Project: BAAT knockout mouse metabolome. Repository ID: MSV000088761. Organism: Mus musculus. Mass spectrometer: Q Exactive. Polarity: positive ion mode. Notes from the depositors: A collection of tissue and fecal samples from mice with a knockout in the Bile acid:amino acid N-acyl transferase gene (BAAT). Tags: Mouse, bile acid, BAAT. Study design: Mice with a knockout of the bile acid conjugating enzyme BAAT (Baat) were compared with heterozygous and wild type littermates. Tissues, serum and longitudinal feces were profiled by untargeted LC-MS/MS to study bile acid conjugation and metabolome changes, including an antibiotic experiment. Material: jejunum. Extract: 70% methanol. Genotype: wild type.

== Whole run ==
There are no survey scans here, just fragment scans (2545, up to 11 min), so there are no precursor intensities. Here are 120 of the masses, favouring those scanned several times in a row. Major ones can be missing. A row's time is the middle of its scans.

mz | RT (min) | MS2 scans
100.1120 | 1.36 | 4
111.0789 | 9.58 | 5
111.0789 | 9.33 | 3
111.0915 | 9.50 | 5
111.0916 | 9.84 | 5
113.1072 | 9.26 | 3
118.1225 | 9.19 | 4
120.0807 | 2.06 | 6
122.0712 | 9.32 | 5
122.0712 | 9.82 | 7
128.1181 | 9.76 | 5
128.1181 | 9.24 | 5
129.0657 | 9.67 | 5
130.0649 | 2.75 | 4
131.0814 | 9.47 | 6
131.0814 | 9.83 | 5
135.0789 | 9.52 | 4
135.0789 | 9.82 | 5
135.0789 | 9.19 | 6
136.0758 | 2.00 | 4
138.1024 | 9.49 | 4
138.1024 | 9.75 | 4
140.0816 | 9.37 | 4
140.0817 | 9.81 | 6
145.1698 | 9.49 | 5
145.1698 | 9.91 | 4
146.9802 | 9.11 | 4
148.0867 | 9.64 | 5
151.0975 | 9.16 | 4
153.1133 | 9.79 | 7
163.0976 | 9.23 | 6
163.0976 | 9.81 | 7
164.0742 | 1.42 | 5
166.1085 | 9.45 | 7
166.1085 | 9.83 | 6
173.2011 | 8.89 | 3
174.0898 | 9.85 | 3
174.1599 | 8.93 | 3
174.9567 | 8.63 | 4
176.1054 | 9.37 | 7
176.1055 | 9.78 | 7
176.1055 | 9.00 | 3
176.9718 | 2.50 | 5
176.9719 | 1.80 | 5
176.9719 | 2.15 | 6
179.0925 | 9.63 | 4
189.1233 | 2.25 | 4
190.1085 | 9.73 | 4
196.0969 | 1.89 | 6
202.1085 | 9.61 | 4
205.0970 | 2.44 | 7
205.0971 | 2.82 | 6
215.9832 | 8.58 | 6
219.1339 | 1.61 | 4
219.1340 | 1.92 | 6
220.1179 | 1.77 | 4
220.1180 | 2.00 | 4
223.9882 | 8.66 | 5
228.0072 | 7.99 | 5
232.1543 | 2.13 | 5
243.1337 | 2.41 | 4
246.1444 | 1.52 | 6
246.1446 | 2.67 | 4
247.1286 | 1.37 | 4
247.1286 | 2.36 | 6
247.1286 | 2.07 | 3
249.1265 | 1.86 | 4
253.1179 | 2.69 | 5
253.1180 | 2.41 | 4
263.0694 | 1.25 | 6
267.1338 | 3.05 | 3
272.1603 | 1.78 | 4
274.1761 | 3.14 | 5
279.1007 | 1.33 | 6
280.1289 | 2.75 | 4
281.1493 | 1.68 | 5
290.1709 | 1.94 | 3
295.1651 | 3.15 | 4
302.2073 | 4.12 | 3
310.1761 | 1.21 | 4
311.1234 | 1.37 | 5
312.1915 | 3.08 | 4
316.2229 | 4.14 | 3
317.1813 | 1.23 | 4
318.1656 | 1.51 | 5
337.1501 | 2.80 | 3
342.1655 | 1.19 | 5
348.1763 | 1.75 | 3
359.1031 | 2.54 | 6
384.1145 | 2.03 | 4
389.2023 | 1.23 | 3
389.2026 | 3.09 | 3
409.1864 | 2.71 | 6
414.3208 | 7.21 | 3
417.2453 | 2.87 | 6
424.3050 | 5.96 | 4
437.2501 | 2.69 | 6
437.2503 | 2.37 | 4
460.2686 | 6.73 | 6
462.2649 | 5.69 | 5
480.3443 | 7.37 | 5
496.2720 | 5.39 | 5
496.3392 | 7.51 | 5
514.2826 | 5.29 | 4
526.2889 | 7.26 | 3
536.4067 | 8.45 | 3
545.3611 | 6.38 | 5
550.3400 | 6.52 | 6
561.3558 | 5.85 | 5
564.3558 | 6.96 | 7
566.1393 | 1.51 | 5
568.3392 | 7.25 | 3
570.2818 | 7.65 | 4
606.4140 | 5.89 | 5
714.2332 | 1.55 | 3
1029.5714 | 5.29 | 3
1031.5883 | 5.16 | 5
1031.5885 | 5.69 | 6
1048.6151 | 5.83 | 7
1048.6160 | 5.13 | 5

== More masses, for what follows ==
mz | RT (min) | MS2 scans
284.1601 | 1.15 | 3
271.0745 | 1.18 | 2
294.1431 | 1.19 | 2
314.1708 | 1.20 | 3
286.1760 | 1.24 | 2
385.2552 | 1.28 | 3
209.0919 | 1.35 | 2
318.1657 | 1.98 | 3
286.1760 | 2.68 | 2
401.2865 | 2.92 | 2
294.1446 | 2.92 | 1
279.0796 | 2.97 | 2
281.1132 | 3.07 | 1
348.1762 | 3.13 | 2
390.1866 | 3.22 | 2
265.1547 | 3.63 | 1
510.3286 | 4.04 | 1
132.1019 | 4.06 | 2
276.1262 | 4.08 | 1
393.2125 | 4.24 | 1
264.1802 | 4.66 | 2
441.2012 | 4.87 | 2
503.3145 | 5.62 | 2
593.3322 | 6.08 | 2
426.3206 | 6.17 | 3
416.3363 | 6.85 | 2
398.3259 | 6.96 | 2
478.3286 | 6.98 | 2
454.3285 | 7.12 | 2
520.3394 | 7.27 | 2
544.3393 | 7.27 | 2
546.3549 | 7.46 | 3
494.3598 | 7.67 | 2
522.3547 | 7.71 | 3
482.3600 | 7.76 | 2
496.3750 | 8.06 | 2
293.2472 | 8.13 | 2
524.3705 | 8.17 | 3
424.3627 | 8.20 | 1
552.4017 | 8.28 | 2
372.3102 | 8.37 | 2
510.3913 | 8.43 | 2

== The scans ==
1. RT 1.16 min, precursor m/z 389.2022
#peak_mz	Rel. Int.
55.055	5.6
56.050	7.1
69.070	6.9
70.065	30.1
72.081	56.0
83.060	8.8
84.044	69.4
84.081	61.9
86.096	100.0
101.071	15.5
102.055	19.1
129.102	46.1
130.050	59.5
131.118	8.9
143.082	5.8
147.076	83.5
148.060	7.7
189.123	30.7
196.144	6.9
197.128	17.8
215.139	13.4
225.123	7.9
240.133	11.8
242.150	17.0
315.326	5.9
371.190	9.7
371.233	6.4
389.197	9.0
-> [M+H]+ of C16H28N4O7; a weak lead is Leu-Glu-Gln, CC(C)CC(N)C(=O)NC(CCC(=O)O)C(=O)NC(CCC(N)=O)C(=O)O or something close to it. (p = 0.51).
Assigned peaks:
  55.055 = C4H7+
  56.050 = C3H6N+
  69.070 = C5H9+
  70.065 = C4H8N+
  72.081 = C4H10N+
  83.060 = C4H7N2+
  84.044 = C4H6NO+
  84.081 = C5H10N+
  86.096 = C5H12N+
  101.071 = C4H9N2O+
  102.055 = C4H8NO2+
  129.102 = C6H13N2O+
  130.050 = C5H8NO3+
  131.118 = C6H15N2O+
  143.082 = C6H11N2O2+
  147.076 = C5H11N2O3+
  148.060 = C5H10NO4+
  189.123 = C8H17N2O3+
  196.144 = C10H18N3O+
  197.128 = C10H17N2O2+
  215.139 = C10H19N2O3+
  225.123 = C11H17N2O3+
  240.133 = C11H18N3O3+
  242.150 = C11H20N3O3+
Chance of each structure for C16H28N4O7 [M+H]+:
  Leu-Glu-Gln, CC(C)CC(N)C(=O)NC(CCC(=O)O)C(=O)NC(CCC(N)=O)C(=O)O (0.07)
  Glu-Ile-Gln, CCC(C)C(NC(=O)C(N)CCC(=O)O)C(=O)NC(CCC(N)=O)C(=O)O (0.03)
  other (0.90)

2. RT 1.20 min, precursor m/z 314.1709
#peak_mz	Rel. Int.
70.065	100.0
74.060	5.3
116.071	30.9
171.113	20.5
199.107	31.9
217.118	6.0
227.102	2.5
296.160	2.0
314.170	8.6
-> [M+H]+ of C14H23N3O5; probably Thr-Pro-Pro, CC(O)C(N)C(=O)N1CCCC1C(=O)N1CCCC1C(=O)O or a near isomer. (p = 0.75). Class: Polypeptides.
Assigned peaks:
  70.065 = C4H8N+
  74.060 = C3H8NO+
  116.071 = C5H10NO2+
  171.113 = C8H15N2O2+
  199.107 = C9H15N2O3+
  217.118 = C9H17N2O4+
  314.170 = precursor

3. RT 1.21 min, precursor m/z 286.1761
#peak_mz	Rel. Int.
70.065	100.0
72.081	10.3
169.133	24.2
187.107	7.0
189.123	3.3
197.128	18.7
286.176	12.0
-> [M+H]+ of C13H23N3O4; a weak lead is Pro-Val-Ala, CC(NC(=O)C(NC(=O)C1CCCN1)C(C)C)C(=O)O or something close to it. (p = 0.69).
Assigned peaks:
  70.065 = C4H8N+
  72.081 = C4H10N+
  169.133 = C9H17N2O+
  187.107 = C8H15N2O3+
  197.128 = C10H17N2O2+
  286.176 = precursor

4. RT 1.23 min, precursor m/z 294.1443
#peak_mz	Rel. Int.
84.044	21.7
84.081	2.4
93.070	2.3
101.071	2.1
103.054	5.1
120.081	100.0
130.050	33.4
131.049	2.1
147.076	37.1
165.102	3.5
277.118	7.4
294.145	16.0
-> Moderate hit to Phe-Gln, NC(=O)CCC(NC(=O)C(N)Cc1ccccc1)C(=O)O; C14H19N3O4 as [M+H]+. The formula is firmer than the structure.
Assigned peaks:
  84.044 = C4H6NO+
  84.081 = C5H10N+
  101.071 = C4H9N2O+
  120.081 = C8H10N+
  130.050 = C5H8NO3+
  131.049 = C9H7O+
  147.076 = C5H11N2O3+
  165.102 = C9H13N2O+
  277.118 = C14H17N2O4+
  294.145 = precursor

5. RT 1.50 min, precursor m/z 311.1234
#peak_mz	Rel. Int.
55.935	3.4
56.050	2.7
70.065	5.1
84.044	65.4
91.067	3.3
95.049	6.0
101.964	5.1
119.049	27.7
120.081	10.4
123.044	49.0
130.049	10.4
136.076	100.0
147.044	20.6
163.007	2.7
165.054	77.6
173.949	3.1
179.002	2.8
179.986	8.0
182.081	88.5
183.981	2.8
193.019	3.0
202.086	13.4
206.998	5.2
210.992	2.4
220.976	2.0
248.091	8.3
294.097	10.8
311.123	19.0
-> Glutamyltyrosine, C14H18N2O6, [M+H]+, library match (level 2). SMILES NC(CCC(=O)NC(Cc1ccc(O)cc1)C(=O)O)C(=O)O Stereochemistry is not determined.
Assigned peaks:
  84.044 = C4H6NO+
  95.049 = C6H7O+ (piece *c1ccc(O)cc1)
  119.049 = C8H7O+
  123.044 = C7H7O2+
  130.049 = C5H8NO3+ (piece *C(=O)CCC(N)C(=O)O)
  136.076 = C8H10NO+ tyrosine immonium
  147.044 = C9H7O2+
  165.054 = C9H9O3+ (piece *C(Cc1ccc(O)cc1)C(=O)O)
  182.081 = C9H12NO3+ (piece *NC(Cc1ccc(O)cc1)C(=O)O)
  202.086 = C12H12NO2+
  248.091 = C13H14NO4+
  294.097 = C14H16NO6+
  311.123 = precursor

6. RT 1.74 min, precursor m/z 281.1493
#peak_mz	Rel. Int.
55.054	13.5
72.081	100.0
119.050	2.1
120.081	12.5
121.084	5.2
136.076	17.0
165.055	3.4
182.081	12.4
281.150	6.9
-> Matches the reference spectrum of Val-Tyr. Formula C14H20N2O4, ion [M+H]+, structure C(C)(C)C(N)C(=O)NC(Cc1ccc(O)cc1)C(=O)O. Belongs to Organic acids and derivatives > Carboxylic acids and derivatives.
Assigned peaks:
  55.054 = C4H7+
  72.081 = C4H10N+ valine immonium
  119.050 = C8H7O+
  136.076 = C8H10NO+ tyrosine immonium
  165.055 = C9H9O3+ (piece *C(Cc1ccc(O)cc1)C(=O)O)
  182.081 = C9H12NO3+ (piece *NC(Cc1ccc(O)cc1)C(=O)O)
  281.150 = precursor

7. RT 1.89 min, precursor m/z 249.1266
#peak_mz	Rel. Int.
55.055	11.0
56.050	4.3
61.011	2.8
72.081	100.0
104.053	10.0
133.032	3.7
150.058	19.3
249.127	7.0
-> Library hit: CSCCC(NC(=O)C(N)C(C)C)C(=O)O; C10H20N2O3S; [M+H]+. Class: Organic acids and derivatives / Carboxylic acids and derivatives.
Assigned peaks:
  55.055 = C4H7+
  56.050 = C3H6N+
  72.081 = C4H10N+ valine immonium
  104.053 = C4H10NS+
  133.032 = C5H9O2S+ (piece *C(CCSC)C(=O)O)
  150.058 = C5H12NO2S+ (piece *NC(CCSC)C(=O)O)
  249.127 = precursor

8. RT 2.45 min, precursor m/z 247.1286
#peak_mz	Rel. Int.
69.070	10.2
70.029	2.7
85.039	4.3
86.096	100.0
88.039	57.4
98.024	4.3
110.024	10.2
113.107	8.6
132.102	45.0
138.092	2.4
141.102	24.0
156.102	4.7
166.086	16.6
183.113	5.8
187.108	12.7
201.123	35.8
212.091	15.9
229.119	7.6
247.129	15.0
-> aspartylleucine, C10H18N2O5, [M+H]+, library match (level 2). SMILES CC(C)CC(NC(=O)C(N)CC(=O)O)C(=O)O Stereochemistry is not determined. Compound class: Organic acids and derivatives / Carboxylic acids and derivatives.
Assigned peaks:
  69.070 = C5H9+
  70.029 = C3H4NO+
  85.039 = C3H5N2O+
  86.096 = C5H12N+
  88.039 = C3H6NO2+
  98.024 = C4H4NO2+
  110.024 = C5H4NO2+
  113.107 = C6H13N2+
  132.102 = C6H14NO2+
  141.102 = C7H13N2O+
  156.102 = C8H14NO2+
  166.086 = C9H12NO2+
  183.113 = C9H15N2O2+
  187.108 = C8H15N2O3+
  201.123 = C9H17N2O3+
  212.091 = C10H14NO4+
  229.119 = C10H17N2O4+
  247.129 = precursor

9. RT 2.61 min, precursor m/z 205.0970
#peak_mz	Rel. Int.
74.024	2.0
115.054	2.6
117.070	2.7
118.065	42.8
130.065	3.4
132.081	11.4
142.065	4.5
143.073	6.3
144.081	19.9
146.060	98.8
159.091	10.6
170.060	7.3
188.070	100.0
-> [M+H]+ of Tryptophan (C11H12N2O2); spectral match. NC(Cc1c[nH]c2ccccc12)C(=O)O Regioisomers cannot be ruled out by MS2.
Assigned peaks:
  74.024 = C2H4NO2+
  115.054 = C9H7+
  117.070 = C9H9+
  118.065 = C8H8N+ (piece *c1c[nH]c2ccccc12)
  130.065 = C9H8N+ indolylmethyl (quinolinium)
  132.081 = C9H10N+ (piece *Cc1c[nH]c2ccccc12)
  142.065 = C10H8N+
  144.081 = C10H10N+
  146.060 = C9H8NO+
  159.091 = C10H11N2+ tryptophan immonium
  170.060 = C11H8NO+
  188.070 = C11H10NO2+

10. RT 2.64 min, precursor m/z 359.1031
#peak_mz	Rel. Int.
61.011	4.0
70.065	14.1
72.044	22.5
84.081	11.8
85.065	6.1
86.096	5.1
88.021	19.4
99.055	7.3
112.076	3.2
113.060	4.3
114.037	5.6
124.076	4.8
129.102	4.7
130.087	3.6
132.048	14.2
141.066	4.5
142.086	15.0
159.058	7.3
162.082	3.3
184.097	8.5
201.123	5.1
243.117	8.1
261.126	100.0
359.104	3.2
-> [M+H]+ of C11H23N2O7PS, probably Phosphopantetheine, CC(C)(COP(=O)(O)O)C(O)C(=O)NCCC(=O)NCCS. (p = 0.79).
Assigned peaks:
  70.065 = C4H8N+
  72.044 = C3H6NO+
  84.081 = C5H10N+
  85.065 = C5H9O+
  86.096 = C5H12N+
  88.021 = C3H6NS+
  99.055 = C4H7N2O+
  113.060 = C6H9O2+
  114.037 = C5H8NS+
  124.076 = C7H10NO+
  129.102 = C6H13N2O+
  132.048 = C5H10NOS+ (piece *CCC(=O)NCCS)
  141.066 = C6H9N2O2+
  142.086 = C7H12NO2+
  159.058 = C6H11N2OS+
  184.097 = C9H14NO3+
  201.123 = C9H17N2O3+
  261.126 = C11H21N2O3S+ (piece *CC(C)(C)C(O)C(=O)NCCC(=O)NCCS)
  359.104 = precursor
Chance of each structure for C11H23N2O7PS [M+H]+:
  Phosphopantetheine, CC(C)(COP(=O)(O)O)C(O)C(=O)NCCC(=O)NCCS (0.79)
  other (0.21)

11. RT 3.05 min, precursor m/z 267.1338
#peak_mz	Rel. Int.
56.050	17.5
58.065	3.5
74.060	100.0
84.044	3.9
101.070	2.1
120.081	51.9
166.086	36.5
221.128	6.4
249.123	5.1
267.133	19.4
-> [M+H]+ of H-Thr-Phe-OH (C13H18N2O4); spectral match. c1(CC(NC(=O)C(N)C(C)O)C(=O)O)ccccc1. (Carboxylic acids and derivatives).
Assigned peaks:
  56.050 = C3H6N+
  58.065 = C3H8N+
  74.060 = C3H8NO+
  84.044 = C4H6NO+
  101.070 = C4H9N2O+
  120.081 = C8H10N+ phenylalanine immonium
  166.086 = C9H12NO2+ (piece *NC(Cc1ccccc1)C(=O)O)
  221.128 = C12H17N2O2+
  249.123 = C13H17N2O3+
  267.133 = precursor

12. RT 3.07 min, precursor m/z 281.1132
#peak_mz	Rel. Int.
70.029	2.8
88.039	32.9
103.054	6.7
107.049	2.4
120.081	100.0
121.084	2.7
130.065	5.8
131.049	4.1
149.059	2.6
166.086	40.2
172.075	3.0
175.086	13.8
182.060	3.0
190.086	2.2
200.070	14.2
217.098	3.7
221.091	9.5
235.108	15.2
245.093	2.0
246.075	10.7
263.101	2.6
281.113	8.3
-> [M+H]+, C13H16N2O5, NC(CC(=O)O)C(=O)NC(Cc1ccccc1)C(=O)O, Asp-Phe [level 2].
Assigned peaks:
  70.029 = C3H4NO+
  88.039 = C3H6NO2+
  103.054 = C8H7+
  107.049 = C7H7O+
  120.081 = C8H10N+ phenylalanine immonium
  130.065 = C9H8N+
  131.049 = C9H7O+
  149.059 = C9H9O2+ (piece *C(Cc1ccccc1)C(=O)O)
  166.086 = C9H12NO2+ (piece *NC(Cc1ccccc1)C(=O)O)
  172.075 = C11H10NO+
  175.086 = C10H11N2O+
  182.060 = C12H8NO+
  190.086 = C11H12NO2+
  200.070 = C12H10NO2+
  217.098 = C12H13N2O2+
  221.091 = C11H13N2O3+ (piece *C(N)C(=O)NC(Cc1ccccc1)C(=O)O)
  235.108 = C12H15N2O3+
  245.093 = C13H13N2O3+
  246.075 = C13H12NO4+
  281.113 = precursor

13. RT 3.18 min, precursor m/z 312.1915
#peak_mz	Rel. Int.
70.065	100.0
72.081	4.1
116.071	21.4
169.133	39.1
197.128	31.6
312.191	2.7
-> [M+H]+ of C15H25N3O4; a weak lead is Pro-Val-Pro, CC(C)C(NC(=O)C1CCCN1)C(=O)N1CCCC1C(=O)O or something close to it. (p = 0.64). Class: Carboxylic acids and derivatives.
Assigned peaks:
  70.065 = C4H8N+
  72.081 = C4H10N+
  116.071 = C5H10NO2+
  169.133 = C9H17N2O+
  197.128 = C10H17N2O2+
  312.191 = precursor

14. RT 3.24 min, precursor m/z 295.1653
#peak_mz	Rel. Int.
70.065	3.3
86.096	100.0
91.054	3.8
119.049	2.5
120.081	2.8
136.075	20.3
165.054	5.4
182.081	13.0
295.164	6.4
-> [M+H]+ of C15H22N2O4; a weak lead is H-Leu-Tyr-OH, CC(C)CC(N)C(=O)NC(Cc1ccc(O)cc1)C(=O)O or something close to it. (p = 0.65). Class: Carboxylic acids and derivatives.
Assigned peaks:
  86.096 = C5H12N+
  136.075 = C8H10NO+
  165.054 = C9H9O3+
  182.081 = C9H12NO3+
  295.164 = precursor

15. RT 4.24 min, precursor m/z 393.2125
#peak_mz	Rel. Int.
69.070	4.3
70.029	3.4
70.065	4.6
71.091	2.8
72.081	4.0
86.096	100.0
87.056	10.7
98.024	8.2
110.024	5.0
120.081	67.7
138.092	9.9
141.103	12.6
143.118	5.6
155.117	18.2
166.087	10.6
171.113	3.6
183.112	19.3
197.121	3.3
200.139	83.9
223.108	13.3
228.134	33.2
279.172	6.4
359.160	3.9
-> [M+H]+ of C19H28N4O5; a weak lead is Asn-Ile-Phe, CCC(C)C(NC(=O)C(N)CC(N)=O)C(=O)NC(Cc1ccccc1)C(=O)O or something close to it. (p = 0.53). Class: Polypeptides.
Assigned peaks:
  69.070 = C5H9+
  70.065 = C4H8N+
  72.081 = C4H10N+
  86.096 = C5H12N+
  87.056 = C3H7N2O+
  98.024 = C4H4NO2+
  110.024 = C5H4NO2+
  120.081 = C8H10N+
  138.092 = C8H12NO+
  141.103 = C7H13N2O+
  143.118 = C7H15N2O+
  155.117 = C8H15N2O+
  183.112 = C9H15N2O2+
  200.139 = C9H18N3O2+
  223.108 = C11H15N2O3+
  228.134 = C10H18N3O3+
Chance of each structure for C19H28N4O5 [M+H]+:
  Asn-Ile-Phe, CCC(C)C(NC(=O)C(N)CC(N)=O)C(=O)NC(Cc1ccccc1)C(=O)O (0.10)
  Asn-Leu-Phe, CC(C)CC(NC(=O)C(N)CC(N)=O)C(=O)NC(Cc1ccccc1)C(=O)O (0.08)
  other (0.82)

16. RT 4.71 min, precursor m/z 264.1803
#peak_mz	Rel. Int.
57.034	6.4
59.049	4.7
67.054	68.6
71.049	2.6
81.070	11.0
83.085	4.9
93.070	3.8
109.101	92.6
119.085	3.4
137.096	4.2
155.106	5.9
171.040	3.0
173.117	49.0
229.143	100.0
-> A weak lead: MG 9:1;O, C12H22O5, [M+NH4]+. (p = 0.56).
Assigned peaks:
  57.034 = C3H5O+
  59.049 = C3H7O+
  67.054 = C5H7+
  81.070 = C6H9+
  83.085 = C6H11+
  109.101 = C8H13+
  137.096 = C9H13O+
  155.106 = C9H15O2+
  173.117 = C9H17O3+
  229.143 = C12H21O4+

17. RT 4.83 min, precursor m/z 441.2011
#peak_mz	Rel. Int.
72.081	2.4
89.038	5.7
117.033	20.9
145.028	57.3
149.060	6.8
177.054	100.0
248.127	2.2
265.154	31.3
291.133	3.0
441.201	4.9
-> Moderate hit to Diferuloyl putrescine, c1(OC)cc(C=CC(=O)NCCCCNC(=O)C=Cc2ccc(O)c(OC)c2)ccc1O; C24H28N2O6 as [M+H]+. The formula is firmer than the structure. Belongs to Benzenoids / Phenols.
Assigned peaks:
  117.033 = C8H5O+
  145.028 = C9H5O2+
  149.060 = C9H9O2+
  177.054 = C10H9O3+
  248.127 = C14H18NO3+
  265.154 = C14H21N2O3+
  441.201 = precursor

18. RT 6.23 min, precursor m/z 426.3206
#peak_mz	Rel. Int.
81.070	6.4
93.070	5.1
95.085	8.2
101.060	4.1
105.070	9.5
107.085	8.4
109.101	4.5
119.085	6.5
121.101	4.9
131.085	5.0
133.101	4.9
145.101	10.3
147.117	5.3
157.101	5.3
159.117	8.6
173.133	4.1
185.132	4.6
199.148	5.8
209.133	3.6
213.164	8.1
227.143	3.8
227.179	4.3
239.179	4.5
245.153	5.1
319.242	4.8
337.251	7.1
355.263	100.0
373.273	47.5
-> cholic acid, C24H40O5, [M+NH4]+, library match (level 2). SMILES CC(CCC(=O)O)C1CCC2C3C(O)CC4CC(O)CCC4(C)C3CC(O)C12C. Compound class: Steroids and steroid derivatives.
Assigned peaks:
  81.070 = C6H9+
  93.070 = C7H9+
  95.085 = C7H11+
  101.060 = C5H9O2+ (piece *C(C)CCC(=O)O)
  105.070 = C8H9+
  107.085 = C8H11+
  109.101 = C8H13+
  119.085 = C9H11+
  121.101 = C9H13+
  131.085 = C10H11+
  133.101 = C10H13+
  145.101 = C11H13+
  147.117 = C11H15+
  157.101 = C12H13+
  159.117 = C12H15+
  173.133 = C13H17+
  185.132 = C14H17+
  199.148 = C15H19+
  209.133 = C16H17+
  213.164 = C16H21+
  227.143 = C16H19O+
  227.179 = C17H23+
  337.251 = C24H33O+
  355.263 = C24H35O2+
  373.273 = C24H37O3+

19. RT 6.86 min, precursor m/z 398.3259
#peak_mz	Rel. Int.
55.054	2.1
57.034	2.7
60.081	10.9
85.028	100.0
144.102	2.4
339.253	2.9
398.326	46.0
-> CAR 16:1, C23H43NO4, [M+H]+; acylcarnitine by its class-specific fragments.
Assigned peaks:
  60.081 = C3H10N+
  85.028 = C4H5O2+
  398.326 = precursor

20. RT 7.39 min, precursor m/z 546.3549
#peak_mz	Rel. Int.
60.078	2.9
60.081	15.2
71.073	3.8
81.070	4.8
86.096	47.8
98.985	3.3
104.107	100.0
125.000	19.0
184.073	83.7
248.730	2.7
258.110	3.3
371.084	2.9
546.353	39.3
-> Fragments are those of a lysophosphatidylcholine. Mass fits LPC 20:3, C28H52NO7P, as [M+H]+. Double-bond position and branching are not determined.
Assigned peaks:
  60.081 = C3H10N+
  81.070 = C6H9+
  86.096 = C5H12N+
  104.107 = C5H14NO+
  125.000 = C2H6O4P+
  184.073 = C5H15NO4P+
  546.353 = precursor

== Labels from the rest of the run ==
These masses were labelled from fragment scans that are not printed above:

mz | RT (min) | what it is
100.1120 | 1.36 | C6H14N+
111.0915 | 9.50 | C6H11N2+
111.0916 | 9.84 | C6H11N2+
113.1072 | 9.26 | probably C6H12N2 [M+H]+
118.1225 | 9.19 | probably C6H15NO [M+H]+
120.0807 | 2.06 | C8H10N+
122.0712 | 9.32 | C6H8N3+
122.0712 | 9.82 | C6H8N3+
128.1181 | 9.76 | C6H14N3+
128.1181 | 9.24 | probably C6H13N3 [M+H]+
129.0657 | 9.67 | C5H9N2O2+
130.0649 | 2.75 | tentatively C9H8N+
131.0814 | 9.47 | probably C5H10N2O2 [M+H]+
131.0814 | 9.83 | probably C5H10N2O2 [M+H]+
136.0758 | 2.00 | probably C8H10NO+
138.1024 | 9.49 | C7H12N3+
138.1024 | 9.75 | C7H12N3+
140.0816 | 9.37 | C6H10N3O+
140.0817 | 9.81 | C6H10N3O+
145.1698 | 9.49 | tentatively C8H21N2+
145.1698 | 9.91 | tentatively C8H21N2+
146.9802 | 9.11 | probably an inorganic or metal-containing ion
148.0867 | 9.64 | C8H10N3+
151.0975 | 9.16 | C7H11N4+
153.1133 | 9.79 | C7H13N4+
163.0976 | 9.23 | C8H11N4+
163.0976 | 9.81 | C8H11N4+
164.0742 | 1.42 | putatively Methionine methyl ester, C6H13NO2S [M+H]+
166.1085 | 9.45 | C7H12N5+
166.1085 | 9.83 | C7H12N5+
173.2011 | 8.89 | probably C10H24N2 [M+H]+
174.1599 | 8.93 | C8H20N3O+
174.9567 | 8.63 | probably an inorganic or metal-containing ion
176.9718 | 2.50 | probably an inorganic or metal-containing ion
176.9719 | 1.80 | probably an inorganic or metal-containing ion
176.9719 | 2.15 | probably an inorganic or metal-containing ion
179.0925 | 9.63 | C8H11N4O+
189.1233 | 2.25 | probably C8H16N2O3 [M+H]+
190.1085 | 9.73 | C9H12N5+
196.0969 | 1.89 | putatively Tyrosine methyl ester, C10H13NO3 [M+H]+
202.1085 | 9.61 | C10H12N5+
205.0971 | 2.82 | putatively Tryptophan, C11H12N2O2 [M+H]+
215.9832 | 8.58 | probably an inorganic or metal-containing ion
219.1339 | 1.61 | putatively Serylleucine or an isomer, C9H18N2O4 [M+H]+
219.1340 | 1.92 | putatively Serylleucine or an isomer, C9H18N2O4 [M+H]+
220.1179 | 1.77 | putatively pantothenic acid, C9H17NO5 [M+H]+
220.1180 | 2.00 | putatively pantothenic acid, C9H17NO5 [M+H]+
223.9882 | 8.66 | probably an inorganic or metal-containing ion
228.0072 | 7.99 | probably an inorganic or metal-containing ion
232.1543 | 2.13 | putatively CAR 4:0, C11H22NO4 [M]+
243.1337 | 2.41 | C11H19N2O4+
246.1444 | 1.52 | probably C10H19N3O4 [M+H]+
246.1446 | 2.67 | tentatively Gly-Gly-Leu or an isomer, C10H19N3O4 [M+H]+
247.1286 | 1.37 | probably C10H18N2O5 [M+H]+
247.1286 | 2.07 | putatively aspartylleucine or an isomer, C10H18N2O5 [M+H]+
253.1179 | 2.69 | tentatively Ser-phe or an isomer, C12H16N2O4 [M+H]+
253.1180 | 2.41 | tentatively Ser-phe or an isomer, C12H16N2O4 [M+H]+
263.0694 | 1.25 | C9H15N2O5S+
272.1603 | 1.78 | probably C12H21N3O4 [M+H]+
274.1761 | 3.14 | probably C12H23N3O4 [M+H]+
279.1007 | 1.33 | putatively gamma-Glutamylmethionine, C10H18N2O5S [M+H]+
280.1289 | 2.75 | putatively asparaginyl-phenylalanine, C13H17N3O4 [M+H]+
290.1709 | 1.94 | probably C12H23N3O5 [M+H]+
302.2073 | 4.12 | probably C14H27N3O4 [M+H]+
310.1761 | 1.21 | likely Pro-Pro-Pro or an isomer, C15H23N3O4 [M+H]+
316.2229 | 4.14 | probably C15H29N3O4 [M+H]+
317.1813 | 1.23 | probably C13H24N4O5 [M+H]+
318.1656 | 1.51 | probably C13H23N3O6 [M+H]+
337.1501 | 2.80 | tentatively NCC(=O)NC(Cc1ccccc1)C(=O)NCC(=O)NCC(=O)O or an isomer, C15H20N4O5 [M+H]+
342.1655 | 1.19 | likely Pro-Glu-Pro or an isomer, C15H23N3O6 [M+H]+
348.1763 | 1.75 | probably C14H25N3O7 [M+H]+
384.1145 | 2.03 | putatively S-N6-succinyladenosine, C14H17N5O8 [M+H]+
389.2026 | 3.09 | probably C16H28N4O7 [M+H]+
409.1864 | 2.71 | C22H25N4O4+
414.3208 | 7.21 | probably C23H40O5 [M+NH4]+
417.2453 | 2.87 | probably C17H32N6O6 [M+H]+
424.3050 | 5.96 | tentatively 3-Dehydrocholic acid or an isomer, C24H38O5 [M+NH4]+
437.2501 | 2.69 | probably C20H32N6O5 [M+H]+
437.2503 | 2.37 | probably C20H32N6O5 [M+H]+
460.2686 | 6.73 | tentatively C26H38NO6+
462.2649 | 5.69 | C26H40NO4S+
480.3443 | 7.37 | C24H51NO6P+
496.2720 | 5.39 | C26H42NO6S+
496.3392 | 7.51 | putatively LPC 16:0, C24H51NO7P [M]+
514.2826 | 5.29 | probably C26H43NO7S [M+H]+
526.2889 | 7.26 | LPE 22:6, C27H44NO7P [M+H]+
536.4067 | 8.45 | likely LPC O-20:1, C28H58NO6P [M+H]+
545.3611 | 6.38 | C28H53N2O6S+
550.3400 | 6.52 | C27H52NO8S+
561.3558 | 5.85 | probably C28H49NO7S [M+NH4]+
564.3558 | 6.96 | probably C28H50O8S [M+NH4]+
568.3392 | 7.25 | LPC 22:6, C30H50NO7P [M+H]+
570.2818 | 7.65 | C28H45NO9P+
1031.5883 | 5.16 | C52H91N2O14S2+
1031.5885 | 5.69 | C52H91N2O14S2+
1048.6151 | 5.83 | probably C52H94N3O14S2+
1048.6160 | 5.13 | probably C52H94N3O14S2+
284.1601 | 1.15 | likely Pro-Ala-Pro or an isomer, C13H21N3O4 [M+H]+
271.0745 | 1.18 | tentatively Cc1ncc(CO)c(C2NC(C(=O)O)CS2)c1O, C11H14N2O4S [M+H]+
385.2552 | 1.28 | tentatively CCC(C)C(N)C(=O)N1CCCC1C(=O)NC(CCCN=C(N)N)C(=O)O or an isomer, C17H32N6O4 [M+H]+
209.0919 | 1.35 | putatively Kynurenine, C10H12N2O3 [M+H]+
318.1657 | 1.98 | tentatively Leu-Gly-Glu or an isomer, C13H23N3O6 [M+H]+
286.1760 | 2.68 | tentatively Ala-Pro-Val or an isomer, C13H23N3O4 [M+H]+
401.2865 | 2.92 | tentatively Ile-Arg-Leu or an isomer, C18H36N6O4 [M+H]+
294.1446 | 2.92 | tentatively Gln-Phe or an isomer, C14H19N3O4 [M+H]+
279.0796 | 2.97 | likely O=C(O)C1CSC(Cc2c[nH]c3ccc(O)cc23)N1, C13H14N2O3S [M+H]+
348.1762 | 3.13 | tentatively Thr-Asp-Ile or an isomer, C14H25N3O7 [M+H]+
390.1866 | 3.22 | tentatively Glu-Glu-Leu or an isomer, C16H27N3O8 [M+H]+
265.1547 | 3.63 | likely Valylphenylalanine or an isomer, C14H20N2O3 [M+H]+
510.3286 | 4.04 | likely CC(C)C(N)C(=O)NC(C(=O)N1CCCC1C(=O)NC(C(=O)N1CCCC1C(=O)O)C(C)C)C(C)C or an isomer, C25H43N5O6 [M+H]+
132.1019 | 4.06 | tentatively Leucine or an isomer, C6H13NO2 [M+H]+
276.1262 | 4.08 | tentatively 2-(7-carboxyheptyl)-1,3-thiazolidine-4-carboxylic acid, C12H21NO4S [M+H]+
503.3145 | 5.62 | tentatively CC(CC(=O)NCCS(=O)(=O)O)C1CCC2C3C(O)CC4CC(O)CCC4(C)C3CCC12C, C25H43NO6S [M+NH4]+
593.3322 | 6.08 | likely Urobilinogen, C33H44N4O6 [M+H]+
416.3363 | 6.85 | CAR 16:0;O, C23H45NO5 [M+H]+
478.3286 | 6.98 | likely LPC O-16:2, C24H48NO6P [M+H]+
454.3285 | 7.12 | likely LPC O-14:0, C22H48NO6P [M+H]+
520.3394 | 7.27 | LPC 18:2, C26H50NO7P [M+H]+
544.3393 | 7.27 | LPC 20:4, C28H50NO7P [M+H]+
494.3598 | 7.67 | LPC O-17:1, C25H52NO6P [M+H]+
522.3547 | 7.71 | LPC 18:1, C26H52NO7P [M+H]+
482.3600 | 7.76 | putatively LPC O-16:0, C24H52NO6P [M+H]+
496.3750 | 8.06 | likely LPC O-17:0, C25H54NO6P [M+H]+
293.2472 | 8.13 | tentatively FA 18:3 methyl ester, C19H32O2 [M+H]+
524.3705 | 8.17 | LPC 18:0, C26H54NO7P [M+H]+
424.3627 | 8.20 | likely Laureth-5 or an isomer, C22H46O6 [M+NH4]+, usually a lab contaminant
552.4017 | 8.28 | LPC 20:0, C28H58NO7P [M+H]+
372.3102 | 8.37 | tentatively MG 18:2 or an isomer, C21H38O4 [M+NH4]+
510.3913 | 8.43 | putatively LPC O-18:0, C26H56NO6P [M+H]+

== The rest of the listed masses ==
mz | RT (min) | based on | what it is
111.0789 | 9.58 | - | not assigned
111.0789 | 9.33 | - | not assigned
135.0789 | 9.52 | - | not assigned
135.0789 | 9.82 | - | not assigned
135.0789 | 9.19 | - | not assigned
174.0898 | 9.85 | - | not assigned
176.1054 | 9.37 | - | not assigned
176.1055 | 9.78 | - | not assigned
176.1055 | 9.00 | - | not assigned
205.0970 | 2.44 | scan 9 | putatively Tryptophan, C11H12N2O2 [M+H]+
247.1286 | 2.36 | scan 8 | putatively aspartylleucine or an isomer, C10H18N2O5 [M+H]+
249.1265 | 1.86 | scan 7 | putatively CSCCC(NC(=O)C(N)C(C)C)C(=O)O, C10H20N2O3S [M+H]+
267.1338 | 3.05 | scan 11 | putatively H-Thr-Phe-OH, C13H18N2O4 [M+H]+
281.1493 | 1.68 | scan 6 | putatively Val-Tyr, C14H20N2O4 [M+H]+
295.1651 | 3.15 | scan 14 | tentatively H-Leu-Tyr-OH or an isomer, C15H22N2O4 [M+H]+
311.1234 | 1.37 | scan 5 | putatively Glutamyltyrosine, C14H18N2O6 [M+H]+
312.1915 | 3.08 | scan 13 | tentatively Pro-Val-Pro or an isomer, C15H25N3O4 [M+H]+
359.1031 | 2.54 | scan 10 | likely Phosphopantetheine, C11H23N2O7PS [M+H]+
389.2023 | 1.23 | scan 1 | tentatively Leu-Glu-Gln or an isomer, C16H28N4O7 [M+H]+
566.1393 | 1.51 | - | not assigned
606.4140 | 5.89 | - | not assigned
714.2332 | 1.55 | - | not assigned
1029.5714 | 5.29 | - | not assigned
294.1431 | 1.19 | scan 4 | tentatively Phe-Gln or an isomer, C14H19N3O4 [M+H]+
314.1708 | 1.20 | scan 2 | likely Thr-Pro-Pro or an isomer, C14H23N3O5 [M+H]+
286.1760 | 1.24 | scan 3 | tentatively Pro-Val-Ala or an isomer, C13H23N3O4 [M+H]+
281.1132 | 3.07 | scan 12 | putatively Asp-Phe, C13H16N2O5 [M+H]+
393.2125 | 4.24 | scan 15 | tentatively Asn-Ile-Phe or an isomer, C19H28N4O5 [M+H]+
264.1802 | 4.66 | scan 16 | tentatively MG 9:1;O, C12H22O5 [M+NH4]+
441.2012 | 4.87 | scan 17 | tentatively Diferuloyl putrescine or an isomer, C24H28N2O6 [M+H]+
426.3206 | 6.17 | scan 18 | putatively cholic acid, C24H40O5 [M+NH4]+
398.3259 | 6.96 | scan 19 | CAR 16:1, C23H43NO4 [M+H]+
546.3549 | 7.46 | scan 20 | LPC 20:3, C28H52NO7P [M+H]+

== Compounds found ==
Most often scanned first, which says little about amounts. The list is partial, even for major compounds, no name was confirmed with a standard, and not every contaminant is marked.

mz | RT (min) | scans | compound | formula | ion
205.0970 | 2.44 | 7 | putatively Tryptophan | C11H12N2O2 | [M+H]+
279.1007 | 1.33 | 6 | putatively gamma-Glutamylmethionine | C10H18N2O5S | [M+H]+
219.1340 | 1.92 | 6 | putatively Serylleucine or an isomer | C9H18N2O4 | [M+H]+
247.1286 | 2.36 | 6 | putatively aspartylleucine or an isomer | C10H18N2O5 | [M+H]+
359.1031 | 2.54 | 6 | likely Phosphopantetheine | C11H23N2O7PS | [M+H]+
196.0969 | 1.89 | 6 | putatively Tyrosine methyl ester | C10H13NO3 | [M+H]+
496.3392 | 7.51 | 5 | putatively LPC 16:0 | C24H51NO7P | [M]+
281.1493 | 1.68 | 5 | putatively Val-Tyr | C14H20N2O4 | [M+H]+
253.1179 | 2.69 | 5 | tentatively Ser-phe or an isomer | C12H16N2O4 | [M+H]+
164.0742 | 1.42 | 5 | putatively Methionine methyl ester | C6H13NO2S | [M+H]+
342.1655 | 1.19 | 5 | likely Pro-Glu-Pro or an isomer | C15H23N3O6 | [M+H]+
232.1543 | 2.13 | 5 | putatively CAR 4:0 | C11H22NO4 | [M]+
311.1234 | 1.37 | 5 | putatively Glutamyltyrosine | C14H18N2O6 | [M+H]+
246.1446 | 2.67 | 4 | tentatively Gly-Gly-Leu or an isomer | C10H19N3O4 | [M+H]+
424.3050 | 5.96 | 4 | tentatively 3-Dehydrocholic acid or an isomer | C24H38O5 | [M+NH4]+
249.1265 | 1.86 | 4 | putatively CSCCC(NC(=O)C(N)C(C)C)C(=O)O | C10H20N2O3S | [M+H]+
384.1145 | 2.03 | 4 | putatively S-N6-succinyladenosine | C14H17N5O8 | [M+H]+
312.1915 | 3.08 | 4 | tentatively Pro-Val-Pro or an isomer | C15H25N3O4 | [M+H]+
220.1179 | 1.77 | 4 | putatively pantothenic acid | C9H17NO5 | [M+H]+
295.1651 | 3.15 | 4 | tentatively H-Leu-Tyr-OH or an isomer | C15H22N2O4 | [M+H]+
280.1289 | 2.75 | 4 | putatively asparaginyl-phenylalanine | C13H17N3O4 | [M+H]+
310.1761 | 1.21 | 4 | likely Pro-Pro-Pro or an isomer | C15H23N3O4 | [M+H]+
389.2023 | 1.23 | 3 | tentatively Leu-Glu-Gln or an isomer | C16H28N4O7 | [M+H]+
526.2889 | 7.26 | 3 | LPE 22:6 | C27H44NO7P | [M+H]+
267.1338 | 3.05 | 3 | putatively H-Thr-Phe-OH | C13H18N2O4 | [M+H]+
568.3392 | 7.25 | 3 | LPC 22:6 | C30H50NO7P | [M+H]+
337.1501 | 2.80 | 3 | tentatively NCC(=O)NC(Cc1ccccc1)C(=O)NCC(=O)NCC(=O)O or an isomer | C15H20N4O5 | [M+H]+
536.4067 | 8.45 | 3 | likely LPC O-20:1 | C28H58NO6P | [M+H]+
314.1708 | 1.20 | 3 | likely Thr-Pro-Pro or an isomer | C14H23N3O5 | [M+H]+
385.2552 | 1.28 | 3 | tentatively CCC(C)C(N)C(=O)N1CCCC1C(=O)NC(CCCN=C(N)N)C(=O)O or an isomer | C17H32N6O4 | [M+H]+
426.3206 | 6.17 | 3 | putatively cholic acid | C24H40O5 | [M+NH4]+
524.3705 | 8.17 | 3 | LPC 18:0 | C26H54NO7P | [M+H]+
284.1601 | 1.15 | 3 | likely Pro-Ala-Pro or an isomer | C13H21N3O4 | [M+H]+
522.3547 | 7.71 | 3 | LPC 18:1 | C26H52NO7P | [M+H]+
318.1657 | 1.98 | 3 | tentatively Leu-Gly-Glu or an isomer | C13H23N3O6 | [M+H]+
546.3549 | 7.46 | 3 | LPC 20:3 | C28H52NO7P | [M+H]+
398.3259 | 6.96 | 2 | CAR 16:1 | C23H43NO4 | [M+H]+
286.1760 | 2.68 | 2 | tentatively Ala-Pro-Val or an isomer | C13H23N3O4 | [M+H]+
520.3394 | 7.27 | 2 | LPC 18:2 | C26H50NO7P | [M+H]+
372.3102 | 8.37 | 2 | tentatively MG 18:2 or an isomer | C21H38O4 | [M+NH4]+
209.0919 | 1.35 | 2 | putatively Kynurenine | C10H12N2O3 | [M+H]+
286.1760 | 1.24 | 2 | tentatively Pro-Val-Ala or an isomer | C13H23N3O4 | [M+H]+
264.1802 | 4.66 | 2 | tentatively MG 9:1;O | C12H22O5 | [M+NH4]+
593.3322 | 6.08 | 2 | likely Urobilinogen | C33H44N4O6 | [M+H]+
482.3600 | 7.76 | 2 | putatively LPC O-16:0 | C24H52NO6P | [M+H]+
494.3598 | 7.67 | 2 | LPC O-17:1 | C25H52NO6P | [M+H]+
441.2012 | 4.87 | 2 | tentatively Diferuloyl putrescine or an isomer | C24H28N2O6 | [M+H]+
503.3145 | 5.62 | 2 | tentatively CC(CC(=O)NCCS(=O)(=O)O)C1CCC2C3C(O)CC4CC(O)CCC4(C)C3CCC12C | C25H43NO6S | [M+NH4]+
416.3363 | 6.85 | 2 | CAR 16:0;O | C23H45NO5 | [M+H]+
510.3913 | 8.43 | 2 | putatively LPC O-18:0 | C26H56NO6P | [M+H]+
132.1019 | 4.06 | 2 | tentatively Leucine or an isomer | C6H13NO2 | [M+H]+
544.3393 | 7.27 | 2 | LPC 20:4 | C28H50NO7P | [M+H]+
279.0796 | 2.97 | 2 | likely O=C(O)C1CSC(Cc2c[nH]c3ccc(O)cc23)N1 | C13H14N2O3S | [M+H]+
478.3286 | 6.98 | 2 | likely LPC O-16:2 | C24H48NO6P | [M+H]+
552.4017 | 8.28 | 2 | LPC 20:0 | C28H58NO7P | [M+H]+
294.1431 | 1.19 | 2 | tentatively Phe-Gln or an isomer | C14H19N3O4 | [M+H]+
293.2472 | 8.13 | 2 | tentatively FA 18:3 methyl ester | C19H32O2 | [M+H]+
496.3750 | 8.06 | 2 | likely LPC O-17:0 | C25H54NO6P | [M+H]+
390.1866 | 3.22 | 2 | tentatively Glu-Glu-Leu or an isomer | C16H27N3O8 | [M+H]+
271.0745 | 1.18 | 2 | tentatively Cc1ncc(CO)c(C2NC(C(=O)O)CS2)c1O | C11H14N2O4S | [M+H]+
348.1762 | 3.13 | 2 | tentatively Thr-Asp-Ile or an isomer | C14H25N3O7 | [M+H]+
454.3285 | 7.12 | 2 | likely LPC O-14:0 | C22H48NO6P | [M+H]+
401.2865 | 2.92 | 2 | tentatively Ile-Arg-Leu or an isomer | C18H36N6O4 | [M+H]+
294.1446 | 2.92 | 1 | tentatively Gln-Phe or an isomer | C14H19N3O4 | [M+H]+
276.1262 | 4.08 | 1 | tentatively 2-(7-carboxyheptyl)-1,3-thiazolidine-4-carboxylic acid | C12H21NO4S | [M+H]+
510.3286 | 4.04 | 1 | likely CC(C)C(N)C(=O)NC(C(=O)N1CCCC1C(=O)NC(C(=O)N1CCCC1C(=O)O)C(C)C)C(C)C or an isomer | C25H43N5O6 | [M+H]+
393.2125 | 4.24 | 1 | tentatively Asn-Ile-Phe or an isomer | C19H28N4O5 | [M+H]+
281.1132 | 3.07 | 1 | putatively Asp-Phe | C13H16N2O5 | [M+H]+
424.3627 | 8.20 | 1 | likely Laureth-5 or an isomer, usually a lab contaminant | C22H46O6 | [M+NH4]+
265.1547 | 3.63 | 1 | likely Valylphenylalanine or an isomer | C14H20N2O3 | [M+H]+